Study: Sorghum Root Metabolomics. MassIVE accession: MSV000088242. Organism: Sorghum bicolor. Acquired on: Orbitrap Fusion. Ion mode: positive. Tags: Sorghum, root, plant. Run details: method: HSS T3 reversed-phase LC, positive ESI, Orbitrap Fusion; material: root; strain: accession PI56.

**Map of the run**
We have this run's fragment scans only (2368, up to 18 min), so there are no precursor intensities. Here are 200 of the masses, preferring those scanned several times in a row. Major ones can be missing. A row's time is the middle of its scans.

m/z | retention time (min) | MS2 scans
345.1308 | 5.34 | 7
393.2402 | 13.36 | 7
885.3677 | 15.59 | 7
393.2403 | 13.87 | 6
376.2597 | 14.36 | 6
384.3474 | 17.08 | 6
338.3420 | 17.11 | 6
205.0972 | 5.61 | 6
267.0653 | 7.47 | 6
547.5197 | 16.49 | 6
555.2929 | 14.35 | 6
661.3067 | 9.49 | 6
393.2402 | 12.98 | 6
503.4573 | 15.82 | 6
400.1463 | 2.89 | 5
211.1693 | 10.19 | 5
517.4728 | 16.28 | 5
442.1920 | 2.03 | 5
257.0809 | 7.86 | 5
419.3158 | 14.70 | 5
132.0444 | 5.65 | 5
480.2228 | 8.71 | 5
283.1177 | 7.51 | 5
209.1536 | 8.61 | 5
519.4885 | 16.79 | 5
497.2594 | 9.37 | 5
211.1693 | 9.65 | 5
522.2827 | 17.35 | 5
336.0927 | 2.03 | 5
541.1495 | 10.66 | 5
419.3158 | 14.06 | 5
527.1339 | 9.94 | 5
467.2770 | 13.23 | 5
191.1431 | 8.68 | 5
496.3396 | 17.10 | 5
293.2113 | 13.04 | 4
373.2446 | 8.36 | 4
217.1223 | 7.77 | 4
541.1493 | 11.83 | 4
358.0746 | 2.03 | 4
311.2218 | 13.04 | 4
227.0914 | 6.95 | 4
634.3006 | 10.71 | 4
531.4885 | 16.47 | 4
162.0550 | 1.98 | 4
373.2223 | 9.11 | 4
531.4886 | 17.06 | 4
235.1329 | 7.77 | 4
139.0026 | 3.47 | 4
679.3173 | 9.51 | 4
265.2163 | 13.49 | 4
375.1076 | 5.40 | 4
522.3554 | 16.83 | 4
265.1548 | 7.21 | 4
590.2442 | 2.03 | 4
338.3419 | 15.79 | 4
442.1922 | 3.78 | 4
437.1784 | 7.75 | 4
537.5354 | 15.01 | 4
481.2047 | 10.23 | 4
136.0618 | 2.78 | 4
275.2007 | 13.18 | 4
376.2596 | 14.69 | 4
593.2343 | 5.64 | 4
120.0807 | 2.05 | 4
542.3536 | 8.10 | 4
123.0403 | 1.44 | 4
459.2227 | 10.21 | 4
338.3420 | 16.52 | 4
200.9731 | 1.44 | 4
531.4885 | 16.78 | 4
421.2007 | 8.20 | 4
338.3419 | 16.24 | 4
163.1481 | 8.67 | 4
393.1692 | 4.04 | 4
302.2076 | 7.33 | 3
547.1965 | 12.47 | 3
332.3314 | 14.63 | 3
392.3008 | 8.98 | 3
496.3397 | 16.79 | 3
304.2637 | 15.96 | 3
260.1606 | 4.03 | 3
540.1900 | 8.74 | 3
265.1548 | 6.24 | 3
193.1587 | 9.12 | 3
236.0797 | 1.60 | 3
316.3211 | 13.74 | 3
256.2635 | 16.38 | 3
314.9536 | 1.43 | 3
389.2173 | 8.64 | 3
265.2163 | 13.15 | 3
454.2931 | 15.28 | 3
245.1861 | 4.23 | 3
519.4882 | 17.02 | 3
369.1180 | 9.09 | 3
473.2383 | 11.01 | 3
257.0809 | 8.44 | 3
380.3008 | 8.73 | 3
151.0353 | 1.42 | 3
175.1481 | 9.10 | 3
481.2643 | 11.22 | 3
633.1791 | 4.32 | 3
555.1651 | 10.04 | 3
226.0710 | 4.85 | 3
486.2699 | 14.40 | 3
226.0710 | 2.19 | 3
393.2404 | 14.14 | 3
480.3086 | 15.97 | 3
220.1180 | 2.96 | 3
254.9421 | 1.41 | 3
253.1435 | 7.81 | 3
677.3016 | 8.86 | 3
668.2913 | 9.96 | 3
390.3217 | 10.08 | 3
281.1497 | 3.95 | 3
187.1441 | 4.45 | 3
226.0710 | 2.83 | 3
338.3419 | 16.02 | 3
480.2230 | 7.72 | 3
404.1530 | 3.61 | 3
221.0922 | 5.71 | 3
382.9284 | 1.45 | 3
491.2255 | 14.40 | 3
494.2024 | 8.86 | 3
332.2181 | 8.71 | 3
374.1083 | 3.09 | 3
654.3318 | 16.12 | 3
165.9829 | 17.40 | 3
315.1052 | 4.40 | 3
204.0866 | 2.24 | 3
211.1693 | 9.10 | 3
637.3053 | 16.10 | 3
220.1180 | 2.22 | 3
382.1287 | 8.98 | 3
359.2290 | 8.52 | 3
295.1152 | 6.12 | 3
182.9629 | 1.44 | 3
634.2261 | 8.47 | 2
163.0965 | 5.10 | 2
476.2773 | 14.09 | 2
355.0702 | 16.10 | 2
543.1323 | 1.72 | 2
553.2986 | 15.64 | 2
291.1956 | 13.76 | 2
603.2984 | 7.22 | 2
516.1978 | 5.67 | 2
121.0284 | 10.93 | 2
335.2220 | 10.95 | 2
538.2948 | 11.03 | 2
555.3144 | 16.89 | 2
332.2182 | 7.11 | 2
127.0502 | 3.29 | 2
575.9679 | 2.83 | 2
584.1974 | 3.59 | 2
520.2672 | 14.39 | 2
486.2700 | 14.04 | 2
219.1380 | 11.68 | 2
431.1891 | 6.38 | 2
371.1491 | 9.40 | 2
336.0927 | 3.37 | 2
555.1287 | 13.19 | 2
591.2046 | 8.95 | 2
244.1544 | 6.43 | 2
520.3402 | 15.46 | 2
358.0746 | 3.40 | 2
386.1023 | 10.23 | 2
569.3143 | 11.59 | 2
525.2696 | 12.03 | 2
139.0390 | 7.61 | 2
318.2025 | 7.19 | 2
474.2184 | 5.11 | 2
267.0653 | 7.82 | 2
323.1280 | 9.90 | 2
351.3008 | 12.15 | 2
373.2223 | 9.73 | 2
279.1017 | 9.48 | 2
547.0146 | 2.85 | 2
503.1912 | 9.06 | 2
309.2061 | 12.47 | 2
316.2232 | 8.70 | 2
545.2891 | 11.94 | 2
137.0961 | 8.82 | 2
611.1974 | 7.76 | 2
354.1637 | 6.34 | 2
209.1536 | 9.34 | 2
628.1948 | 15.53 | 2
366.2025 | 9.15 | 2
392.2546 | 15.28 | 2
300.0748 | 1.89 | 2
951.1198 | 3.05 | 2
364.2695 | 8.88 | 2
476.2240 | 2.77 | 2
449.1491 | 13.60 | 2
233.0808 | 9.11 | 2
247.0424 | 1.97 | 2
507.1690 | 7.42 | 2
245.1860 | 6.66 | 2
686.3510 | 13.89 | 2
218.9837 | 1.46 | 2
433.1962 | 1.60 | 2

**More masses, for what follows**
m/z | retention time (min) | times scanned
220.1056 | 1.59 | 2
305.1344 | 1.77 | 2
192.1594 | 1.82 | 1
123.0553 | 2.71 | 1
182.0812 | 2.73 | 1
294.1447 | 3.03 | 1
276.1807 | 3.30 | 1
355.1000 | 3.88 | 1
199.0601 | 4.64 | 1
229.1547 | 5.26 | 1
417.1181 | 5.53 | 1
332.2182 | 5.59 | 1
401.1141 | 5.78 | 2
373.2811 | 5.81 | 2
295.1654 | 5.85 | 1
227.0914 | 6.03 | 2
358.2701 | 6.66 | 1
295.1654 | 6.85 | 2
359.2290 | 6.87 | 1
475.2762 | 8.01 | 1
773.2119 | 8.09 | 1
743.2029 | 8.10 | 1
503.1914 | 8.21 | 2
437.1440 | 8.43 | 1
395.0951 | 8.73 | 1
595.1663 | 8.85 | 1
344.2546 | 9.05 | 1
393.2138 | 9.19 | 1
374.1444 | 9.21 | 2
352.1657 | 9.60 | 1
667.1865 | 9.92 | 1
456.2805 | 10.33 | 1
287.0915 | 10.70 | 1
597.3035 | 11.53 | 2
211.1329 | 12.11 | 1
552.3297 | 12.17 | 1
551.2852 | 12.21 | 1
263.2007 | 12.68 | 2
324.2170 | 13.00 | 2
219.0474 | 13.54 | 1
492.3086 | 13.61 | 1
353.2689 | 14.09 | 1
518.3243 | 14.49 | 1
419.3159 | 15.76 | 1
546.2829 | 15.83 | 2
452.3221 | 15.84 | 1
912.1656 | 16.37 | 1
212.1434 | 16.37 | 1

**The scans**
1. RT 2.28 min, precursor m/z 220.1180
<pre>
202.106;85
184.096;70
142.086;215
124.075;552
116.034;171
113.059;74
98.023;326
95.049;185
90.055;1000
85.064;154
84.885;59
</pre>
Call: Fragments: 124.075 C7H10NO+, 98.023 C4H4NO2+, 90.055 C3H8NO2+. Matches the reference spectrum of pantothenic acid. Formula C9H17NO5, ion [M+H]+, structure CC(C)(CO)C(O)C(=O)NCCC(=O)O. Compound class: Organic oxygen compounds / Organooxygen compounds.

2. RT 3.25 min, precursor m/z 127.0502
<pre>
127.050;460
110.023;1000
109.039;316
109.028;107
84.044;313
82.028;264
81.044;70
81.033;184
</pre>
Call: Mass differences fit NH3 to 110.023, H2O to 109.039, HNCO to 84.044, CH3NO to 82.028. Assigned ions: 110.023 C5H4NO2+, 109.039 C5H5N2O+, 84.044 C4H6NO+, 82.028 C4H4NO+, 81.044 C4H5N2+. [M+H]+ of C5H6N2O2, probably Thymine, Cc1cnc(O)nc1O. Estimated probability 0.88. Class: Diazines.
Structure candidates for C5H6N2O2 [M+H]+, most likely first: Thymine, Cc1cnc(O)nc1O: 88%; not listed: 12%

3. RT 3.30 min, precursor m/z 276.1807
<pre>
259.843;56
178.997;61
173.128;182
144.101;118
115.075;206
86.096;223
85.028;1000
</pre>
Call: Fragments are those of a acylcarnitine. Mass fits CAR 6:0;O, C13H25NO5, as [M+H]+.

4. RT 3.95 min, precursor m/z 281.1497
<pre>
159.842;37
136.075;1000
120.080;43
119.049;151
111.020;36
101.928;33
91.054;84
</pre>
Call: Peaks explained: 136.075 C8H10NO+, 119.049 C8H7O+, 91.054 C7H7+. [M+H]+ of C14H20N2O4: Tyrosyl-Valine, CC(C)C(NC(=O)C(N)Cc1ccc(O)cc1)C(=O)O, or an isomer much like it. Estimated probability 0.98. Class: Carboxylic acids and derivatives.

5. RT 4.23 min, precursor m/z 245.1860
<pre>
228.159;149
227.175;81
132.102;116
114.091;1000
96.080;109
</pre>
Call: Mass differences fit NH3 to 228.159. [M+H]+ of C12H24N2O3, probably N-(6-aminohexanoyl)-6-aminohexanoic acid, NCCCCCC(=O)NCCCCCC(=O)O. Estimated probability 0.73. Class: Fatty Acyls.
Structure candidates for C12H24N2O3 [M+H]+, most likely first: N-(6-aminohexanoyl)-6-aminohexanoic acid, NCCCCCC(=O)NCCCCCC(=O)O: 73%; not listed: 27%

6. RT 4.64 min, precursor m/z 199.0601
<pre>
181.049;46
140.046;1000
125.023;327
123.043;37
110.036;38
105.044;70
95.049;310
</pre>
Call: Formula C9H10O5, ion [M+H]+. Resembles Syringic acid (COc1cc(C(=O)O)cc(OC)c1O) but not peak for peak; possibly an isomer. Belongs to Benzenoids > Benzene and substituted derivatives.

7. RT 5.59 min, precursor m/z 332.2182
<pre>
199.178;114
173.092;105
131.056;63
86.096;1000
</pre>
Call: [M+H]+ of C15H29N3O5; a weak lead is Marimastat, CNC(=O)C(NC(=O)C(CC(C)C)C(O)C(=O)NO)C(C)(C)C or something close to it. Estimated probability 0.52.
Structure candidates for C15H29N3O5 [M+H]+, most likely first: Marimastat, CNC(=O)C(NC(=O)C(CC(C)C)C(O)C(=O)NO)C(C)(C)C: 41%; Ile-Leu-Ser, CCC(C)C(N)C(=O)NC(CC(C)C)C(=O)NC(CO)C(=O)O: 8%; Ile-Ile-Ser, CCC(C)C(N)C(=O)NC(C(=O)NC(CO)C(=O)O)C(C)CC: 7%; Leu-Leu-Ser, CC(C)CC(N)C(=O)NC(CC(C)C)C(=O)NC(CO)C(=O)O: 7%; Ile-Ser-Ile, CCC(C)C(N)C(=O)NC(CO)C(=O)NC(C(=O)O)C(C)CC: 6%; not listed: 31%

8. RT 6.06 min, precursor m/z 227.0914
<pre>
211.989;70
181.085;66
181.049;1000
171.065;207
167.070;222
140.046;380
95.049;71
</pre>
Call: Mass differences fit C2H6O to 181.049, C2H4O2 to 167.070. Fragment formulas: 181.085 C10H13O3+, 181.049 C9H9O4+, 171.065 C8H11O4+, 167.070 C9H11O3+, 95.049 C6H7O+. [M+H]+ of C11H14O5; a weak lead is COc1cc(C(=O)CCO)cc(OC)c1O or something close to it. Estimated probability 0.52. Class: Organooxygen compounds.
Structure candidates for C11H14O5 [M+H]+, most likely first: COc1cc(C(=O)CCO)cc(OC)c1O: 30%; 3-hydroxy-1-(3-hydroxy-4,5-dimethoxyphenyl)propan-1-one, COc1cc(C(=O)CCO)cc(O)c1OC: 4%; not listed: 66%

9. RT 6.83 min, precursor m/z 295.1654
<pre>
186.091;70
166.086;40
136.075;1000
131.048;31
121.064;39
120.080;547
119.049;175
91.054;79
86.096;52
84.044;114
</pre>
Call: Fragment formulas: 136.075 C8H10NO+, 120.080 C8H10N+, 119.049 C8H7O+, 91.054 C7H7+, 86.096 C5H12N+, 84.044 C4H6NO+. Formula C15H22N2O4, ion [M+H]+. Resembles H-Tyr-Leu-OH (CC(C)CC(NC(=O)C(N)Cc1ccc(O)cc1)C(=O)O) but not peak for peak; possibly an isomer. Class: Organic acids and derivatives > Carboxylic acids and derivatives.

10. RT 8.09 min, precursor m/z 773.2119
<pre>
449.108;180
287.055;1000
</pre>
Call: [M+H]+ of C33H40O21; probably Kaempferol 3-sophoroside-7-glucoside, O=c1c(OC2OC(CO)C(O)C(O)C2OC2OC(CO)C(O)C(O)C2O)c(-c2ccc(O)cc2)oc2cc(OC3OC(CO)C(O)C(O)C3O)cc(O)c12 or a near isomer. Estimated probability 0.72. Class: Flavonoids.

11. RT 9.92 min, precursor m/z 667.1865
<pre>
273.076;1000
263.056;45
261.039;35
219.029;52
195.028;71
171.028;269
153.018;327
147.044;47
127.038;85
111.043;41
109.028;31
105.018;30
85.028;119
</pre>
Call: [M+H]+ of C30H34O17; a weak lead is 6''-O-Malonylnaringin, CC1OC(OC2C(Oc3cc(O)c4c(c3)OC(c3ccc(O)cc3)CC4=O)OC(COC(=O)CC(=O)O)C(O)C2O)C(O)C(O)C1O or something close to it. Estimated probability 0.54. Class: Flavonoids.

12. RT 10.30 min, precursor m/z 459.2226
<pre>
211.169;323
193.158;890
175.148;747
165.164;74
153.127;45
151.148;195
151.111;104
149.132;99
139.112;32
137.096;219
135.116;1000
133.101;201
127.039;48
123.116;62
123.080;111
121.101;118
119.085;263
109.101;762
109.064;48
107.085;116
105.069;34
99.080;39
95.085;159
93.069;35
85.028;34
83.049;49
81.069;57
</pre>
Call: Mass differences fit C12H20O10 to 135.116. [M+H]+ of C22H34O10; a weak lead is CC1=CC(=O)CC(C)(C)C1CCC(C)OC1OC(COC(=O)CC(=O)O)C(O)C(O)C1O or something close to it. Estimated probability 0.69. Class: Fatty Acyls.

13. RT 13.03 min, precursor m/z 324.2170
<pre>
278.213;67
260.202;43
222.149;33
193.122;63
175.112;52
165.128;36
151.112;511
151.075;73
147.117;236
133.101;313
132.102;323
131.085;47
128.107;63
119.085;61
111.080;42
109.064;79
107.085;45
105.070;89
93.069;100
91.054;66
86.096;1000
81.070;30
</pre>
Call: [M+H]+ of JA-L-Ile (C18H29NO4); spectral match. OC(=O)C(NC(=O)CC1CCC(=O)C1CC=CCC)C(C)CC A positional isomer or stereoisomer could give the same spectrum. Compound class: Organic acids and derivatives / Carboxylic acids and derivatives.

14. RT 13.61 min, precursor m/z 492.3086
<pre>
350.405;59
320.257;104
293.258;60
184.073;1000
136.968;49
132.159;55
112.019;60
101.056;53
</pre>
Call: Likely the lipid LPC 16:2 (C24H46NO7P, [M+H]+). Estimated probability 0.76.

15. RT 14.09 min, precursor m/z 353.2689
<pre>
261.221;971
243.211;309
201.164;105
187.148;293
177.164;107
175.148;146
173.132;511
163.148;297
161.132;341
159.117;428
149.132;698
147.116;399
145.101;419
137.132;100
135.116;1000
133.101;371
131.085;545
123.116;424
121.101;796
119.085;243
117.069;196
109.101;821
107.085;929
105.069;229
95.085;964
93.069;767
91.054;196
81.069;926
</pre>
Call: Tentatively the lipid MG 18:3 (C21H36O4, [M+H]+). Estimated probability 0.50.

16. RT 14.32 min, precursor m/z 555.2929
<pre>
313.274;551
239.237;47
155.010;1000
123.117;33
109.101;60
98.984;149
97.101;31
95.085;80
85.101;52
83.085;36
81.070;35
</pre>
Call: Likely the lipid LPI 16:0 (C25H49O12P, [M+H-H2O]+). Estimated probability 0.82.

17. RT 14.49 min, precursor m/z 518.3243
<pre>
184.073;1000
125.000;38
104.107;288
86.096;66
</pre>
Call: Assigned product ions: 184.073 C5H15NO4P+, 104.107 C5H14NO+. Level 3: LPC 18:3 | C26H48NO7P | [M+H]+.

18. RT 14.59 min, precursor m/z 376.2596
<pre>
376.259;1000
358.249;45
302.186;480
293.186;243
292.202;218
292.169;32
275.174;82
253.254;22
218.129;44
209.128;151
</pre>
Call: [M+H]+ of C21H33N3O3, probably CC(C)(C)C(=O)Nc1cc(NC(=O)C(C)(C)C)cc(NC(=O)C(C)(C)C)c1. Estimated probability 0.75.
Structure candidates for C21H33N3O3 [M+H]+, most likely first: CC(C)(C)C(=O)Nc1cc(NC(=O)C(C)(C)C)cc(NC(=O)C(C)(C)C)c1: 75%; not listed: 25%

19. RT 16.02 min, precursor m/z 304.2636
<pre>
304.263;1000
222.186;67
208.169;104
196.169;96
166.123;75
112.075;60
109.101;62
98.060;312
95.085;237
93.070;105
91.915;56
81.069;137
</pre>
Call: Assigned product ions: 98.060 C5H8NO+, 95.085 C7H11+, 81.069 C6H9+. Tentatively the lipid FA 16:3 amide of pyrrolidine (C20H33NO, [M+H]+). Estimated probability 0.60.

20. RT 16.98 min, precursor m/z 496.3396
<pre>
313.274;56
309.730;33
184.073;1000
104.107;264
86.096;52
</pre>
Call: [M+H]+ of LPC 16:0, C24H50NO7P (rule-based lipid annotation). The spectrum gives chain length, not branching or attachment site.

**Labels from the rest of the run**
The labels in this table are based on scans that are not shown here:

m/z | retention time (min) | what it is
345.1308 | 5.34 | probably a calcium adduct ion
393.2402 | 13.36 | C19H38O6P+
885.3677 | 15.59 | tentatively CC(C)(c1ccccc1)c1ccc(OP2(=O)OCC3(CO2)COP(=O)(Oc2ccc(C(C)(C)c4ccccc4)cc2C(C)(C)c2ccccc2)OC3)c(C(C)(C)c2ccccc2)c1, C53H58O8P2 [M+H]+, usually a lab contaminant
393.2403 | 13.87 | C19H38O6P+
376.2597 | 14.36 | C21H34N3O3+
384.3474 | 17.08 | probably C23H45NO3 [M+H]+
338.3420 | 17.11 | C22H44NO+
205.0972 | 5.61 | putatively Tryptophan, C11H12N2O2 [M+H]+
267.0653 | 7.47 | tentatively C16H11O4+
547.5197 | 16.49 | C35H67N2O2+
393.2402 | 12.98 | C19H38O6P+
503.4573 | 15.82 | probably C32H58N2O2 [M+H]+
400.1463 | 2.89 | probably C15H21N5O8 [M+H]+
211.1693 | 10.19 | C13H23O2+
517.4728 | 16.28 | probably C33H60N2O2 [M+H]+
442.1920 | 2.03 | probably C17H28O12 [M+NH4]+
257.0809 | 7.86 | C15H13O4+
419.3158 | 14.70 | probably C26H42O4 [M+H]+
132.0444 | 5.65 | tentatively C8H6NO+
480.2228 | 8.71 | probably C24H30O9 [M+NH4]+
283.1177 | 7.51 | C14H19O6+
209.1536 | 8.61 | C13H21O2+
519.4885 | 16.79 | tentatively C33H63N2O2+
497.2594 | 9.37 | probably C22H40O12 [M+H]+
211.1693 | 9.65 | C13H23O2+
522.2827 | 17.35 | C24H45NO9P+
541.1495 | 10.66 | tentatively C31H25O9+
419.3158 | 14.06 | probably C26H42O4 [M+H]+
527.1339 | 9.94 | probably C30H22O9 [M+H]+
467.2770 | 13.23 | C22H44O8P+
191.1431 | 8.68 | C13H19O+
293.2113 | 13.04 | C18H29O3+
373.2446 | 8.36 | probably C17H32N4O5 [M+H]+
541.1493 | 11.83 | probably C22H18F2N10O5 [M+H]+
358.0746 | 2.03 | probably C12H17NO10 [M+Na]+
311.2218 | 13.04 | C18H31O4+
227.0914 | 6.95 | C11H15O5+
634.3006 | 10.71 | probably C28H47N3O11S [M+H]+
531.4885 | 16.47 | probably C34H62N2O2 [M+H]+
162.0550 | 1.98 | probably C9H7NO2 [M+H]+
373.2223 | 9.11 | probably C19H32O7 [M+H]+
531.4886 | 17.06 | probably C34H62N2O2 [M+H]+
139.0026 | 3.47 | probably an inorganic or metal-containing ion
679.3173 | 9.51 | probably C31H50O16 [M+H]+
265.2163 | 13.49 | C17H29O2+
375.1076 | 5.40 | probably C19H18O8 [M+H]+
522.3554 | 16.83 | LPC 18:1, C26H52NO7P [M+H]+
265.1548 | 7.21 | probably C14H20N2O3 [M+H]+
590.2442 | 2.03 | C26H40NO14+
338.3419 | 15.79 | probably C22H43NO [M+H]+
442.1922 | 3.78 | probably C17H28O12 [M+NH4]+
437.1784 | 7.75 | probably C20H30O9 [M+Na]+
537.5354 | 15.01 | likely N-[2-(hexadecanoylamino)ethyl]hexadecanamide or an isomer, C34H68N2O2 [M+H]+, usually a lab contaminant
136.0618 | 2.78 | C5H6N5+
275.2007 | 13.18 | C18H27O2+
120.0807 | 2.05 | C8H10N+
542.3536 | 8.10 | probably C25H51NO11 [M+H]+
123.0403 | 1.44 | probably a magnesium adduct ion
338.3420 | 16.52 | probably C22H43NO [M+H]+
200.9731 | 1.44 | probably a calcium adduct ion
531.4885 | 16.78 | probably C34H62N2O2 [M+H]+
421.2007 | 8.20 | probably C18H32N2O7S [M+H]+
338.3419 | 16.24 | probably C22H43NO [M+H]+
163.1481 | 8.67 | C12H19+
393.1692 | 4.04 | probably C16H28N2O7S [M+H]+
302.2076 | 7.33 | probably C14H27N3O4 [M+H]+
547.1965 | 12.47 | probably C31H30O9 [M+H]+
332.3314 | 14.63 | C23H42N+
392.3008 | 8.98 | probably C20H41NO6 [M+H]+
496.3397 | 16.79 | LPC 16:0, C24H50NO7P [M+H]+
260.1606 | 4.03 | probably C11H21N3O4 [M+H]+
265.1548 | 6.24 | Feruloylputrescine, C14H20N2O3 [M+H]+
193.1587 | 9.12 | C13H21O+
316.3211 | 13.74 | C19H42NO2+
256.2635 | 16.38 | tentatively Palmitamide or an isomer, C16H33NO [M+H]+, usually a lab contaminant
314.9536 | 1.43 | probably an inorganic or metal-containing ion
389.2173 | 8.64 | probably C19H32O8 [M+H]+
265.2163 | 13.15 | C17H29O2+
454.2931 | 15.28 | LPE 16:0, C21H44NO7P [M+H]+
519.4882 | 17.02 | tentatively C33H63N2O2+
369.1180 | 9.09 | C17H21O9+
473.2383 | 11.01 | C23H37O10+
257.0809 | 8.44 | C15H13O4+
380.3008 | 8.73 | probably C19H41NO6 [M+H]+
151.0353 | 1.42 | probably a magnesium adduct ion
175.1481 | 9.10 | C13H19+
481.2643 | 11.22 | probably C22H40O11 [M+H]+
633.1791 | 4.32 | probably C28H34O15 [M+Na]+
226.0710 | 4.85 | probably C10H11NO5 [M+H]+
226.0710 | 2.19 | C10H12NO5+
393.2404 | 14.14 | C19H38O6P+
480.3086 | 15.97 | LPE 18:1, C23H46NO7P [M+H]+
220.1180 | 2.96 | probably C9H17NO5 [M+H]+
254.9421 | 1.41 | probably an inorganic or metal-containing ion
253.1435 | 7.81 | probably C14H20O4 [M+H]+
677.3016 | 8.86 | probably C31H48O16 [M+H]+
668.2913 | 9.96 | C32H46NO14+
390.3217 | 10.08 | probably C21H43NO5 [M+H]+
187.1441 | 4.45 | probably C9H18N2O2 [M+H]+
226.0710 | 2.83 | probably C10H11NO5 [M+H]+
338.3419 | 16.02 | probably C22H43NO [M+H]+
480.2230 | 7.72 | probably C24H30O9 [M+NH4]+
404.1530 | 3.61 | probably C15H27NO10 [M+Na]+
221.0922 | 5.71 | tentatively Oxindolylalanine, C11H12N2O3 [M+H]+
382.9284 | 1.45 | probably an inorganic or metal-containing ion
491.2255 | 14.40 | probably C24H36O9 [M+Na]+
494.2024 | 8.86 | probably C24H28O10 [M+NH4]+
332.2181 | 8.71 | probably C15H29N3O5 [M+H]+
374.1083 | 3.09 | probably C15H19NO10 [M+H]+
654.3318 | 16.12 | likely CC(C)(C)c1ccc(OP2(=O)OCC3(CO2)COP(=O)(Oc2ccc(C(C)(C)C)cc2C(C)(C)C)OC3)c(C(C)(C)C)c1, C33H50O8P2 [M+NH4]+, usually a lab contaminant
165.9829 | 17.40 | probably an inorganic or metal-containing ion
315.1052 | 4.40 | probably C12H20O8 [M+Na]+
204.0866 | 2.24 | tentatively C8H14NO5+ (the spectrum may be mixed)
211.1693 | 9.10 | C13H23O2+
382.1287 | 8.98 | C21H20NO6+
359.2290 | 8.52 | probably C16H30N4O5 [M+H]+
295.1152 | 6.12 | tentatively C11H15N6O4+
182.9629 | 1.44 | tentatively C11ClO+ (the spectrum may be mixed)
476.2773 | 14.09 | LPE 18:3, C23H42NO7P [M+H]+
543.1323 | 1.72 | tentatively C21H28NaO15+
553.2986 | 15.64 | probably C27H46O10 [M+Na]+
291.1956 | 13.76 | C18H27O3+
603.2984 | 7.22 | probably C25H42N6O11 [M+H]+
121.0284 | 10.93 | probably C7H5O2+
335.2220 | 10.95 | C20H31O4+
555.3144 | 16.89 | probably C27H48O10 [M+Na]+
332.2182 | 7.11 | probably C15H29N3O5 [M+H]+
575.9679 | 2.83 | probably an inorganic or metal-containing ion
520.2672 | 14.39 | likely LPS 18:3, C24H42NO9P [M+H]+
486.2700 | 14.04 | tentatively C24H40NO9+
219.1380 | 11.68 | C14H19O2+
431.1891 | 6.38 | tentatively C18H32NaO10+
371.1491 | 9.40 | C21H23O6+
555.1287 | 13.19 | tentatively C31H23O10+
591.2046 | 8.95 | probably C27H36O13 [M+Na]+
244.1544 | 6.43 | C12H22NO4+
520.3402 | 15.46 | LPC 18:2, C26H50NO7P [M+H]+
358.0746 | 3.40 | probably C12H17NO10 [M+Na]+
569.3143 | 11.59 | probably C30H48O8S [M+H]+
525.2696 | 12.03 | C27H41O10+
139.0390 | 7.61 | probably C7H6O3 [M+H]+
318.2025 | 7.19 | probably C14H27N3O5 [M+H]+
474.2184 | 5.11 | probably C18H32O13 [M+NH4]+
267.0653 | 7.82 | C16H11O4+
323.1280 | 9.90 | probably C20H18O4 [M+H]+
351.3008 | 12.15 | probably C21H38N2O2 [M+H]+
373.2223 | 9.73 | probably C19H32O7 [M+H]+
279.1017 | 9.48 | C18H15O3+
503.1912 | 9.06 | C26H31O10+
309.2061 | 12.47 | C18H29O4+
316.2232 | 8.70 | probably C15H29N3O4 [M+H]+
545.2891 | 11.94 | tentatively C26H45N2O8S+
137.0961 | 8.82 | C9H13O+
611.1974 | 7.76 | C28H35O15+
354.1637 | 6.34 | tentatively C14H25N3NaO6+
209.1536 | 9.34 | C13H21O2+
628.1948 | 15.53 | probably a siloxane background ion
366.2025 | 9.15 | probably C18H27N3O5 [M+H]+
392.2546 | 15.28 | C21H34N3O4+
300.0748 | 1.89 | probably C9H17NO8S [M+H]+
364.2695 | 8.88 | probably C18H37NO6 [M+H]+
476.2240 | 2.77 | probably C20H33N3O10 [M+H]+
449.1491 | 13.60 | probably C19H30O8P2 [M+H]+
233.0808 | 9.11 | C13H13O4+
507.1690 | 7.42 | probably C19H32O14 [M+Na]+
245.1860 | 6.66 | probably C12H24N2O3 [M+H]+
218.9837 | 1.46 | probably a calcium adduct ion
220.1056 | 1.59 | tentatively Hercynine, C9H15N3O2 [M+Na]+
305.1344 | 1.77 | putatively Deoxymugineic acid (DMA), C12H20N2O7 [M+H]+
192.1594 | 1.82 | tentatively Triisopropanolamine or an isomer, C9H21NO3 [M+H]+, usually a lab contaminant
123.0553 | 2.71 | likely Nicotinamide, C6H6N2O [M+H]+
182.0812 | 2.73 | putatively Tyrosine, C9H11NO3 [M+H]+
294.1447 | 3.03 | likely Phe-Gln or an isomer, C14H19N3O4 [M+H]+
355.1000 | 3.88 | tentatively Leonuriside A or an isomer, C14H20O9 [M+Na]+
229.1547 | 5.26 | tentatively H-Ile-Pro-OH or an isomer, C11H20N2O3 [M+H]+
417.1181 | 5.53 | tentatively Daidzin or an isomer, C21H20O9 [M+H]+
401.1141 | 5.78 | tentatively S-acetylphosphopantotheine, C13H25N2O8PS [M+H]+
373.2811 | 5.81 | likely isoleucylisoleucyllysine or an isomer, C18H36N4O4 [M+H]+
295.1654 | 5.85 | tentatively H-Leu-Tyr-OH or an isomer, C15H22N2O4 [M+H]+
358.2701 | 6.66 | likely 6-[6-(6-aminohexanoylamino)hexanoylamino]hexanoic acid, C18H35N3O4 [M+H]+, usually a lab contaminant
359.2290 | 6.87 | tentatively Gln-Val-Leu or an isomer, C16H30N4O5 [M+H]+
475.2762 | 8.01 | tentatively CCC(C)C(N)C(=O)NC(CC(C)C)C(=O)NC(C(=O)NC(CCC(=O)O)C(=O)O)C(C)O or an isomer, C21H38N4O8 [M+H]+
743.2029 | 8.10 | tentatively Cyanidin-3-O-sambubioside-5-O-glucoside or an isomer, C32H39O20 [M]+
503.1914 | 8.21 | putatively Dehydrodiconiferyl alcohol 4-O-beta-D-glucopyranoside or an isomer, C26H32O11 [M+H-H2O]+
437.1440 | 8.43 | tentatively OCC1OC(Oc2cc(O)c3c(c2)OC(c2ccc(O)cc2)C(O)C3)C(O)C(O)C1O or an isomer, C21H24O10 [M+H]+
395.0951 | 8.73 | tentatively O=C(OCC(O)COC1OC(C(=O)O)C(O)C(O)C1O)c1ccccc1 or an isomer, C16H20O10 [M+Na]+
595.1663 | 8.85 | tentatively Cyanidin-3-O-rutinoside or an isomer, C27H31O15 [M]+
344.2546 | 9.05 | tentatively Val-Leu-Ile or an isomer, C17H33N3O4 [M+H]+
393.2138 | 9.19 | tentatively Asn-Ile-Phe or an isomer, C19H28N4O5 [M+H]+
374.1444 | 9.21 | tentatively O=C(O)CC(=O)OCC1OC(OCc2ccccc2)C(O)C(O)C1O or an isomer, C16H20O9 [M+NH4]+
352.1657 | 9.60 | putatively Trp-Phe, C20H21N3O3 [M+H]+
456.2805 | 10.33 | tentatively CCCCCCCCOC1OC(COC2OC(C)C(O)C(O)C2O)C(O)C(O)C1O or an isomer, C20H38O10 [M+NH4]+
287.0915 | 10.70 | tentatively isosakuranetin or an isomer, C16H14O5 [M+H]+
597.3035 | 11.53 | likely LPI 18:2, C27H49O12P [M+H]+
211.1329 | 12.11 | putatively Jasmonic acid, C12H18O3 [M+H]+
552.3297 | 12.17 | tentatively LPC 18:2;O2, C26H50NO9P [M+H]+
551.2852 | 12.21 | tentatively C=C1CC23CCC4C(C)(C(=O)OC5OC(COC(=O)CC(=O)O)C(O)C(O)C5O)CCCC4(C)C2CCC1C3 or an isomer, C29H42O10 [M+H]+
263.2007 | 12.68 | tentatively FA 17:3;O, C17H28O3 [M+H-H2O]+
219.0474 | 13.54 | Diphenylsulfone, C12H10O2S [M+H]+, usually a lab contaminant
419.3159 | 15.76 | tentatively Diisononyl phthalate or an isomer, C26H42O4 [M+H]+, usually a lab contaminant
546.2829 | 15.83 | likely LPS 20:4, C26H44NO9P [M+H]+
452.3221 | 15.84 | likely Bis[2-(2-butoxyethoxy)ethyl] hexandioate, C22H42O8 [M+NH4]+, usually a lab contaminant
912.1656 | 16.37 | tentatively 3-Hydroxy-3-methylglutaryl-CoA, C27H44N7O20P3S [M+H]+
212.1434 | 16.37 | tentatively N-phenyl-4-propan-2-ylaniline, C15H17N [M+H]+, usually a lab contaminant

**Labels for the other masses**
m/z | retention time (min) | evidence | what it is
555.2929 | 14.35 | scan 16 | likely LPI 16:0, C25H49O12P [M+H-H2O]+
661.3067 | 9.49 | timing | probably [M+H-H2O]+ of the molecule that gives 679.3173 (C31H50O16)
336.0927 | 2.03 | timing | probably [M+H]+ of the molecule that gives 358.0746 (C12H17NO10)
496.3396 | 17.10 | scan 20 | LPC 16:0, C24H50NO7P [M+H]+
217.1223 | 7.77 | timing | probably [M+H-2H2O]+ of the molecule that gives 253.1435 (C14H20O4)
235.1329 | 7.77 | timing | probably [M+H-H2O]+ of the molecule that gives 253.1435 (C14H20O4)
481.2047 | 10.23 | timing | probably [M+Na]+ of the molecule that gives 459.2227 (C22H34O10)
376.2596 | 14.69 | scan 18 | likely CC(C)(C)C(=O)Nc1cc(NC(=O)C(C)(C)C)cc(NC(=O)C(C)(C)C)c1, C21H33N3O3 [M+H]+, usually a lab contaminant
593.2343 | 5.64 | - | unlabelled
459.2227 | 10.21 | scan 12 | tentatively CC1=CC(=O)CC(C)(C)C1CCC(C)OC1OC(COC(=O)CC(=O)O)C(O)C(O)C1O or an isomer, C22H34O10 [M+H]+
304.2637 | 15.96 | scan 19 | tentatively FA 16:3 amide of pyrrolidine, C20H33NO [M+H]+
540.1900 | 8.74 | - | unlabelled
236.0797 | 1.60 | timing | probably [M+K]+ of the molecule that gives 220.1056 (tentatively Hercynine)
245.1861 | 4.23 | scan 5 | likely N-(6-aminohexanoyl)-6-aminohexanoic acid, C12H24N2O3 [M+H]+, usually a lab contaminant
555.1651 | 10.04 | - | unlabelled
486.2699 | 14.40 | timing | probably [M+NH4]+ of the molecule that gives 491.2255 (C24H36O9)
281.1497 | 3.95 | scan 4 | Tyrosyl-Valine or an isomer, C14H20N2O4 [M+H]+
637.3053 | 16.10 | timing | probably [M+H]+ of the molecule that gives 654.3318 (C33H50O8P2), usually a lab contaminant
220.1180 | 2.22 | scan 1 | putatively pantothenic acid, C9H17NO5 [M+H]+
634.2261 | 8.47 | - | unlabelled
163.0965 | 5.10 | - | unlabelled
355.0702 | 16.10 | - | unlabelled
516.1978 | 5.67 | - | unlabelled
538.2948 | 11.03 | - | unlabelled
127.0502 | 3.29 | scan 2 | likely Thymine, C5H6N2O2 [M+H]+
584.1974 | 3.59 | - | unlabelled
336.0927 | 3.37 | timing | probably [M+H]+ of the molecule that gives 358.0746 (C12H17NO10)
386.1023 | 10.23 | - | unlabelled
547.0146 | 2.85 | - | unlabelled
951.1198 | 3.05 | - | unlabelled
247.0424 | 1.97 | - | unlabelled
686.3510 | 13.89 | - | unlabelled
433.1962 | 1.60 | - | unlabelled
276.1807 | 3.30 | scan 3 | CAR 6:0;O, C13H25NO5 [M+H]+
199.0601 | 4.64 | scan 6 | tentatively Syringic acid or an isomer, C9H10O5 [M+H]+
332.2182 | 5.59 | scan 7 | tentatively Marimastat or an isomer, C15H29N3O5 [M+H]+
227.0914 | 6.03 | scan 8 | tentatively COc1cc(C(=O)CCO)cc(OC)c1O or an isomer, C11H14O5 [M+H]+
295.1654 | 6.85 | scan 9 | tentatively H-Tyr-Leu-OH or an isomer, C15H22N2O4 [M+H]+
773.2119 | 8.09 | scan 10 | likely Kaempferol 3-sophoroside-7-glucoside or an isomer, C33H40O21 [M+H]+
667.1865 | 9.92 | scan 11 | tentatively 6''-O-Malonylnaringin or an isomer, C30H34O17 [M+H]+
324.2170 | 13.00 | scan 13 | putatively JA-L-Ile or an isomer, C18H29NO4 [M+H]+
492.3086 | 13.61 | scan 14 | likely LPC 16:2, C24H46NO7P [M+H]+
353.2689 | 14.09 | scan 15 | tentatively MG 18:3, C21H36O4 [M+H]+
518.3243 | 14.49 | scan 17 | LPC 18:3, C26H48NO7P [M+H]+

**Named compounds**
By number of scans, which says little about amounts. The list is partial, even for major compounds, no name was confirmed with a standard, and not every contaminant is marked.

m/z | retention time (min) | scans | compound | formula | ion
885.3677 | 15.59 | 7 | tentatively CC(C)(c1ccccc1)c1ccc(OP2(=O)OCC3(CO2)COP(=O)(Oc2ccc(C(C)(C)c4ccccc4)cc2C(C)(C)c2ccccc2)OC3)c(C(C)(C)c2ccccc2)c1, usually a lab contaminant | C53H58O8P2 | [M+H]+
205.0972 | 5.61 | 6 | putatively Tryptophan | C11H12N2O2 | [M+H]+
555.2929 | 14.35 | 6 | likely LPI 16:0 | C25H49O12P | [M+H-H2O]+
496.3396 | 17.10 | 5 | LPC 16:0 | C24H50NO7P | [M+H]+
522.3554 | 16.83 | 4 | LPC 18:1 | C26H52NO7P | [M+H]+
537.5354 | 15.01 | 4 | likely N-[2-(hexadecanoylamino)ethyl]hexadecanamide or an isomer, usually a lab contaminant | C34H68N2O2 | [M+H]+
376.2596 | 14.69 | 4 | likely CC(C)(C)C(=O)Nc1cc(NC(=O)C(C)(C)C)cc(NC(=O)C(C)(C)C)c1, usually a lab contaminant | C21H33N3O3 | [M+H]+
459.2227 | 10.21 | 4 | tentatively CC1=CC(=O)CC(C)(C)C1CCC(C)OC1OC(COC(=O)CC(=O)O)C(O)C(O)C1O or an isomer | C22H34O10 | [M+H]+
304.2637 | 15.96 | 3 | tentatively FA 16:3 amide of pyrrolidine | C20H33NO | [M+H]+
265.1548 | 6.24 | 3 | Feruloylputrescine | C14H20N2O3 | [M+H]+
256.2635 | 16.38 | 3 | tentatively Palmitamide or an isomer, usually a lab contaminant | C16H33NO | [M+H]+
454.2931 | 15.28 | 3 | LPE 16:0 | C21H44NO7P | [M+H]+
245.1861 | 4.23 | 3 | likely N-(6-aminohexanoyl)-6-aminohexanoic acid, usually a lab contaminant | C12H24N2O3 | [M+H]+
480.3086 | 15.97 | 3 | LPE 18:1 | C23H46NO7P | [M+H]+
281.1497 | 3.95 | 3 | Tyrosyl-Valine or an isomer | C14H20N2O4 | [M+H]+
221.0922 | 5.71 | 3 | tentatively Oxindolylalanine | C11H12N2O3 | [M+H]+
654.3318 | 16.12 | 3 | likely CC(C)(C)c1ccc(OP2(=O)OCC3(CO2)COP(=O)(Oc2ccc(C(C)(C)C)cc2C(C)(C)C)OC3)c(C(C)(C)C)c1, usually a lab contaminant | C33H50O8P2 | [M+NH4]+
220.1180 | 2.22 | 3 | putatively pantothenic acid | C9H17NO5 | [M+H]+
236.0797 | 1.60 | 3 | tentatively Hercynine | C9H15N3O2 | probably [M+K]+
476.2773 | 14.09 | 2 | LPE 18:3 | C23H42NO7P | [M+H]+
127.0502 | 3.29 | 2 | likely Thymine | C5H6N2O2 | [M+H]+
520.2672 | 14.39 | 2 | likely LPS 18:3 | C24H42NO9P | [M+H]+
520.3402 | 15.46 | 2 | LPC 18:2 | C26H50NO7P | [M+H]+
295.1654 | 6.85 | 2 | tentatively H-Tyr-Leu-OH or an isomer | C15H22N2O4 | [M+H]+
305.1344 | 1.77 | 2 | putatively Deoxymugineic acid (DMA) | C12H20N2O7 | [M+H]+
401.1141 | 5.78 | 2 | tentatively S-acetylphosphopantotheine | C13H25N2O8PS | [M+H]+
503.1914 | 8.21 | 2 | putatively Dehydrodiconiferyl alcohol 4-O-beta-D-glucopyranoside or an isomer | C26H32O11 | [M+H-H2O]+
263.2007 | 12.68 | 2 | tentatively FA 17:3;O | C17H28O3 | [M+H-H2O]+
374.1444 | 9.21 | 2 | tentatively O=C(O)CC(=O)OCC1OC(OCc2ccccc2)C(O)C(O)C1O or an isomer | C16H20O9 | [M+NH4]+
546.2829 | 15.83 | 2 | likely LPS 20:4 | C26H44NO9P | [M+H]+
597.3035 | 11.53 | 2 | likely LPI 18:2 | C27H49O12P | [M+H]+
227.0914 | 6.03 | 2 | tentatively COc1cc(C(=O)CCO)cc(OC)c1O or an isomer | C11H14O5 | [M+H]+
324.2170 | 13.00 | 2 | putatively JA-L-Ile or an isomer | C18H29NO4 | [M+H]+
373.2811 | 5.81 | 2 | likely isoleucylisoleucyllysine or an isomer | C18H36N4O4 | [M+H]+
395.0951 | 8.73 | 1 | tentatively O=C(OCC(O)COC1OC(C(=O)O)C(O)C(O)C1O)c1ccccc1 or an isomer | C16H20O10 | [M+Na]+
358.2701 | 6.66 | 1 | likely 6-[6-(6-aminohexanoylamino)hexanoylamino]hexanoic acid, usually a lab contaminant | C18H35N3O4 | [M+H]+
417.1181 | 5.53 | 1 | tentatively Daidzin or an isomer | C21H20O9 | [M+H]+
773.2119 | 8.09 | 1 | likely Kaempferol 3-sophoroside-7-glucoside or an isomer | C33H40O21 | [M+H]+
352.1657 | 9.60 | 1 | putatively Trp-Phe | C20H21N3O3 | [M+H]+
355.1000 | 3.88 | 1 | tentatively Leonuriside A or an isomer | C14H20O9 | [M+Na]+
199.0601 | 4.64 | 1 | tentatively Syringic acid or an isomer | C9H10O5 | [M+H]+
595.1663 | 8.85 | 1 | tentatively Cyanidin-3-O-rutinoside or an isomer | C27H31O15 | [M]+
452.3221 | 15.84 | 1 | likely Bis[2-(2-butoxyethoxy)ethyl] hexandioate, usually a lab contaminant | C22H42O8 | [M+NH4]+
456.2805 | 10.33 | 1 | tentatively CCCCCCCCOC1OC(COC2OC(C)C(O)C(O)C2O)C(O)C(O)C1O or an isomer | C20H38O10 | [M+NH4]+
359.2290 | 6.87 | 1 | tentatively Gln-Val-Leu or an isomer | C16H30N4O5 | [M+H]+
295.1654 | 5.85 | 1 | tentatively H-Leu-Tyr-OH or an isomer | C15H22N2O4 | [M+H]+
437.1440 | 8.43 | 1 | tentatively OCC1OC(Oc2cc(O)c3c(c2)OC(c2ccc(O)cc2)C(O)C3)C(O)C(O)C1O or an isomer | C21H24O10 | [M+H]+
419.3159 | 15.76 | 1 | tentatively Diisononyl phthalate or an isomer, usually a lab contaminant | C26H42O4 | [M+H]+
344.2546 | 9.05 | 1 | tentatively Val-Leu-Ile or an isomer | C17H33N3O4 | [M+H]+
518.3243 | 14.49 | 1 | LPC 18:3 | C26H48NO7P | [M+H]+
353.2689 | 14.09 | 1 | tentatively MG 18:3 | C21H36O4 | [M+H]+
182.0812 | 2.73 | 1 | putatively Tyrosine | C9H11NO3 | [M+H]+
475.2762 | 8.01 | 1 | tentatively CCC(C)C(N)C(=O)NC(CC(C)C)C(=O)NC(C(=O)NC(CCC(=O)O)C(=O)O)C(C)O or an isomer | C21H38N4O8 | [M+H]+
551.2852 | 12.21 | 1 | tentatively C=C1CC23CCC4C(C)(C(=O)OC5OC(COC(=O)CC(=O)O)C(O)C(O)C5O)CCCC4(C)C2CCC1C3 or an isomer | C29H42O10 | [M+H]+
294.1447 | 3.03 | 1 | likely Phe-Gln or an isomer | C14H19N3O4 | [M+H]+
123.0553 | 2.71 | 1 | likely Nicotinamide | C6H6N2O | [M+H]+
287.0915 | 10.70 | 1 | tentatively isosakuranetin or an isomer | C16H14O5 | [M+H]+
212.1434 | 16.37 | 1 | tentatively N-phenyl-4-propan-2-ylaniline, usually a lab contaminant | C15H17N | [M+H]+
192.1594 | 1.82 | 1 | tentatively Triisopropanolamine or an isomer, usually a lab contaminant | C9H21NO3 | [M+H]+
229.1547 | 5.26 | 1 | tentatively H-Ile-Pro-OH or an isomer | C11H20N2O3 | [M+H]+
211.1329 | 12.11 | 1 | putatively Jasmonic acid | C12H18O3 | [M+H]+
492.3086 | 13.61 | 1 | likely LPC 16:2 | C24H46NO7P | [M+H]+
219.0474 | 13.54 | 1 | Diphenylsulfone, usually a lab contaminant | C12H10O2S | [M+H]+
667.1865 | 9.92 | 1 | tentatively 6''-O-Malonylnaringin or an isomer | C30H34O17 | [M+H]+
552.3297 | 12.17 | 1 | tentatively LPC 18:2;O2 | C26H50NO9P | [M+H]+
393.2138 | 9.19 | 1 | tentatively Asn-Ile-Phe or an isomer | C19H28N4O5 | [M+H]+
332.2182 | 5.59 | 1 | tentatively Marimastat or an isomer | C15H29N3O5 | [M+H]+
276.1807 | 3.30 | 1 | CAR 6:0;O | C13H25NO5 | [M+H]+
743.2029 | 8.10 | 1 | tentatively Cyanidin-3-O-sambubioside-5-O-glucoside or an isomer | C32H39O20 | [M]+
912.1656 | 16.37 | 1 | tentatively 3-Hydroxy-3-methylglutaryl-CoA | C27H44N7O20P3S | [M+H]+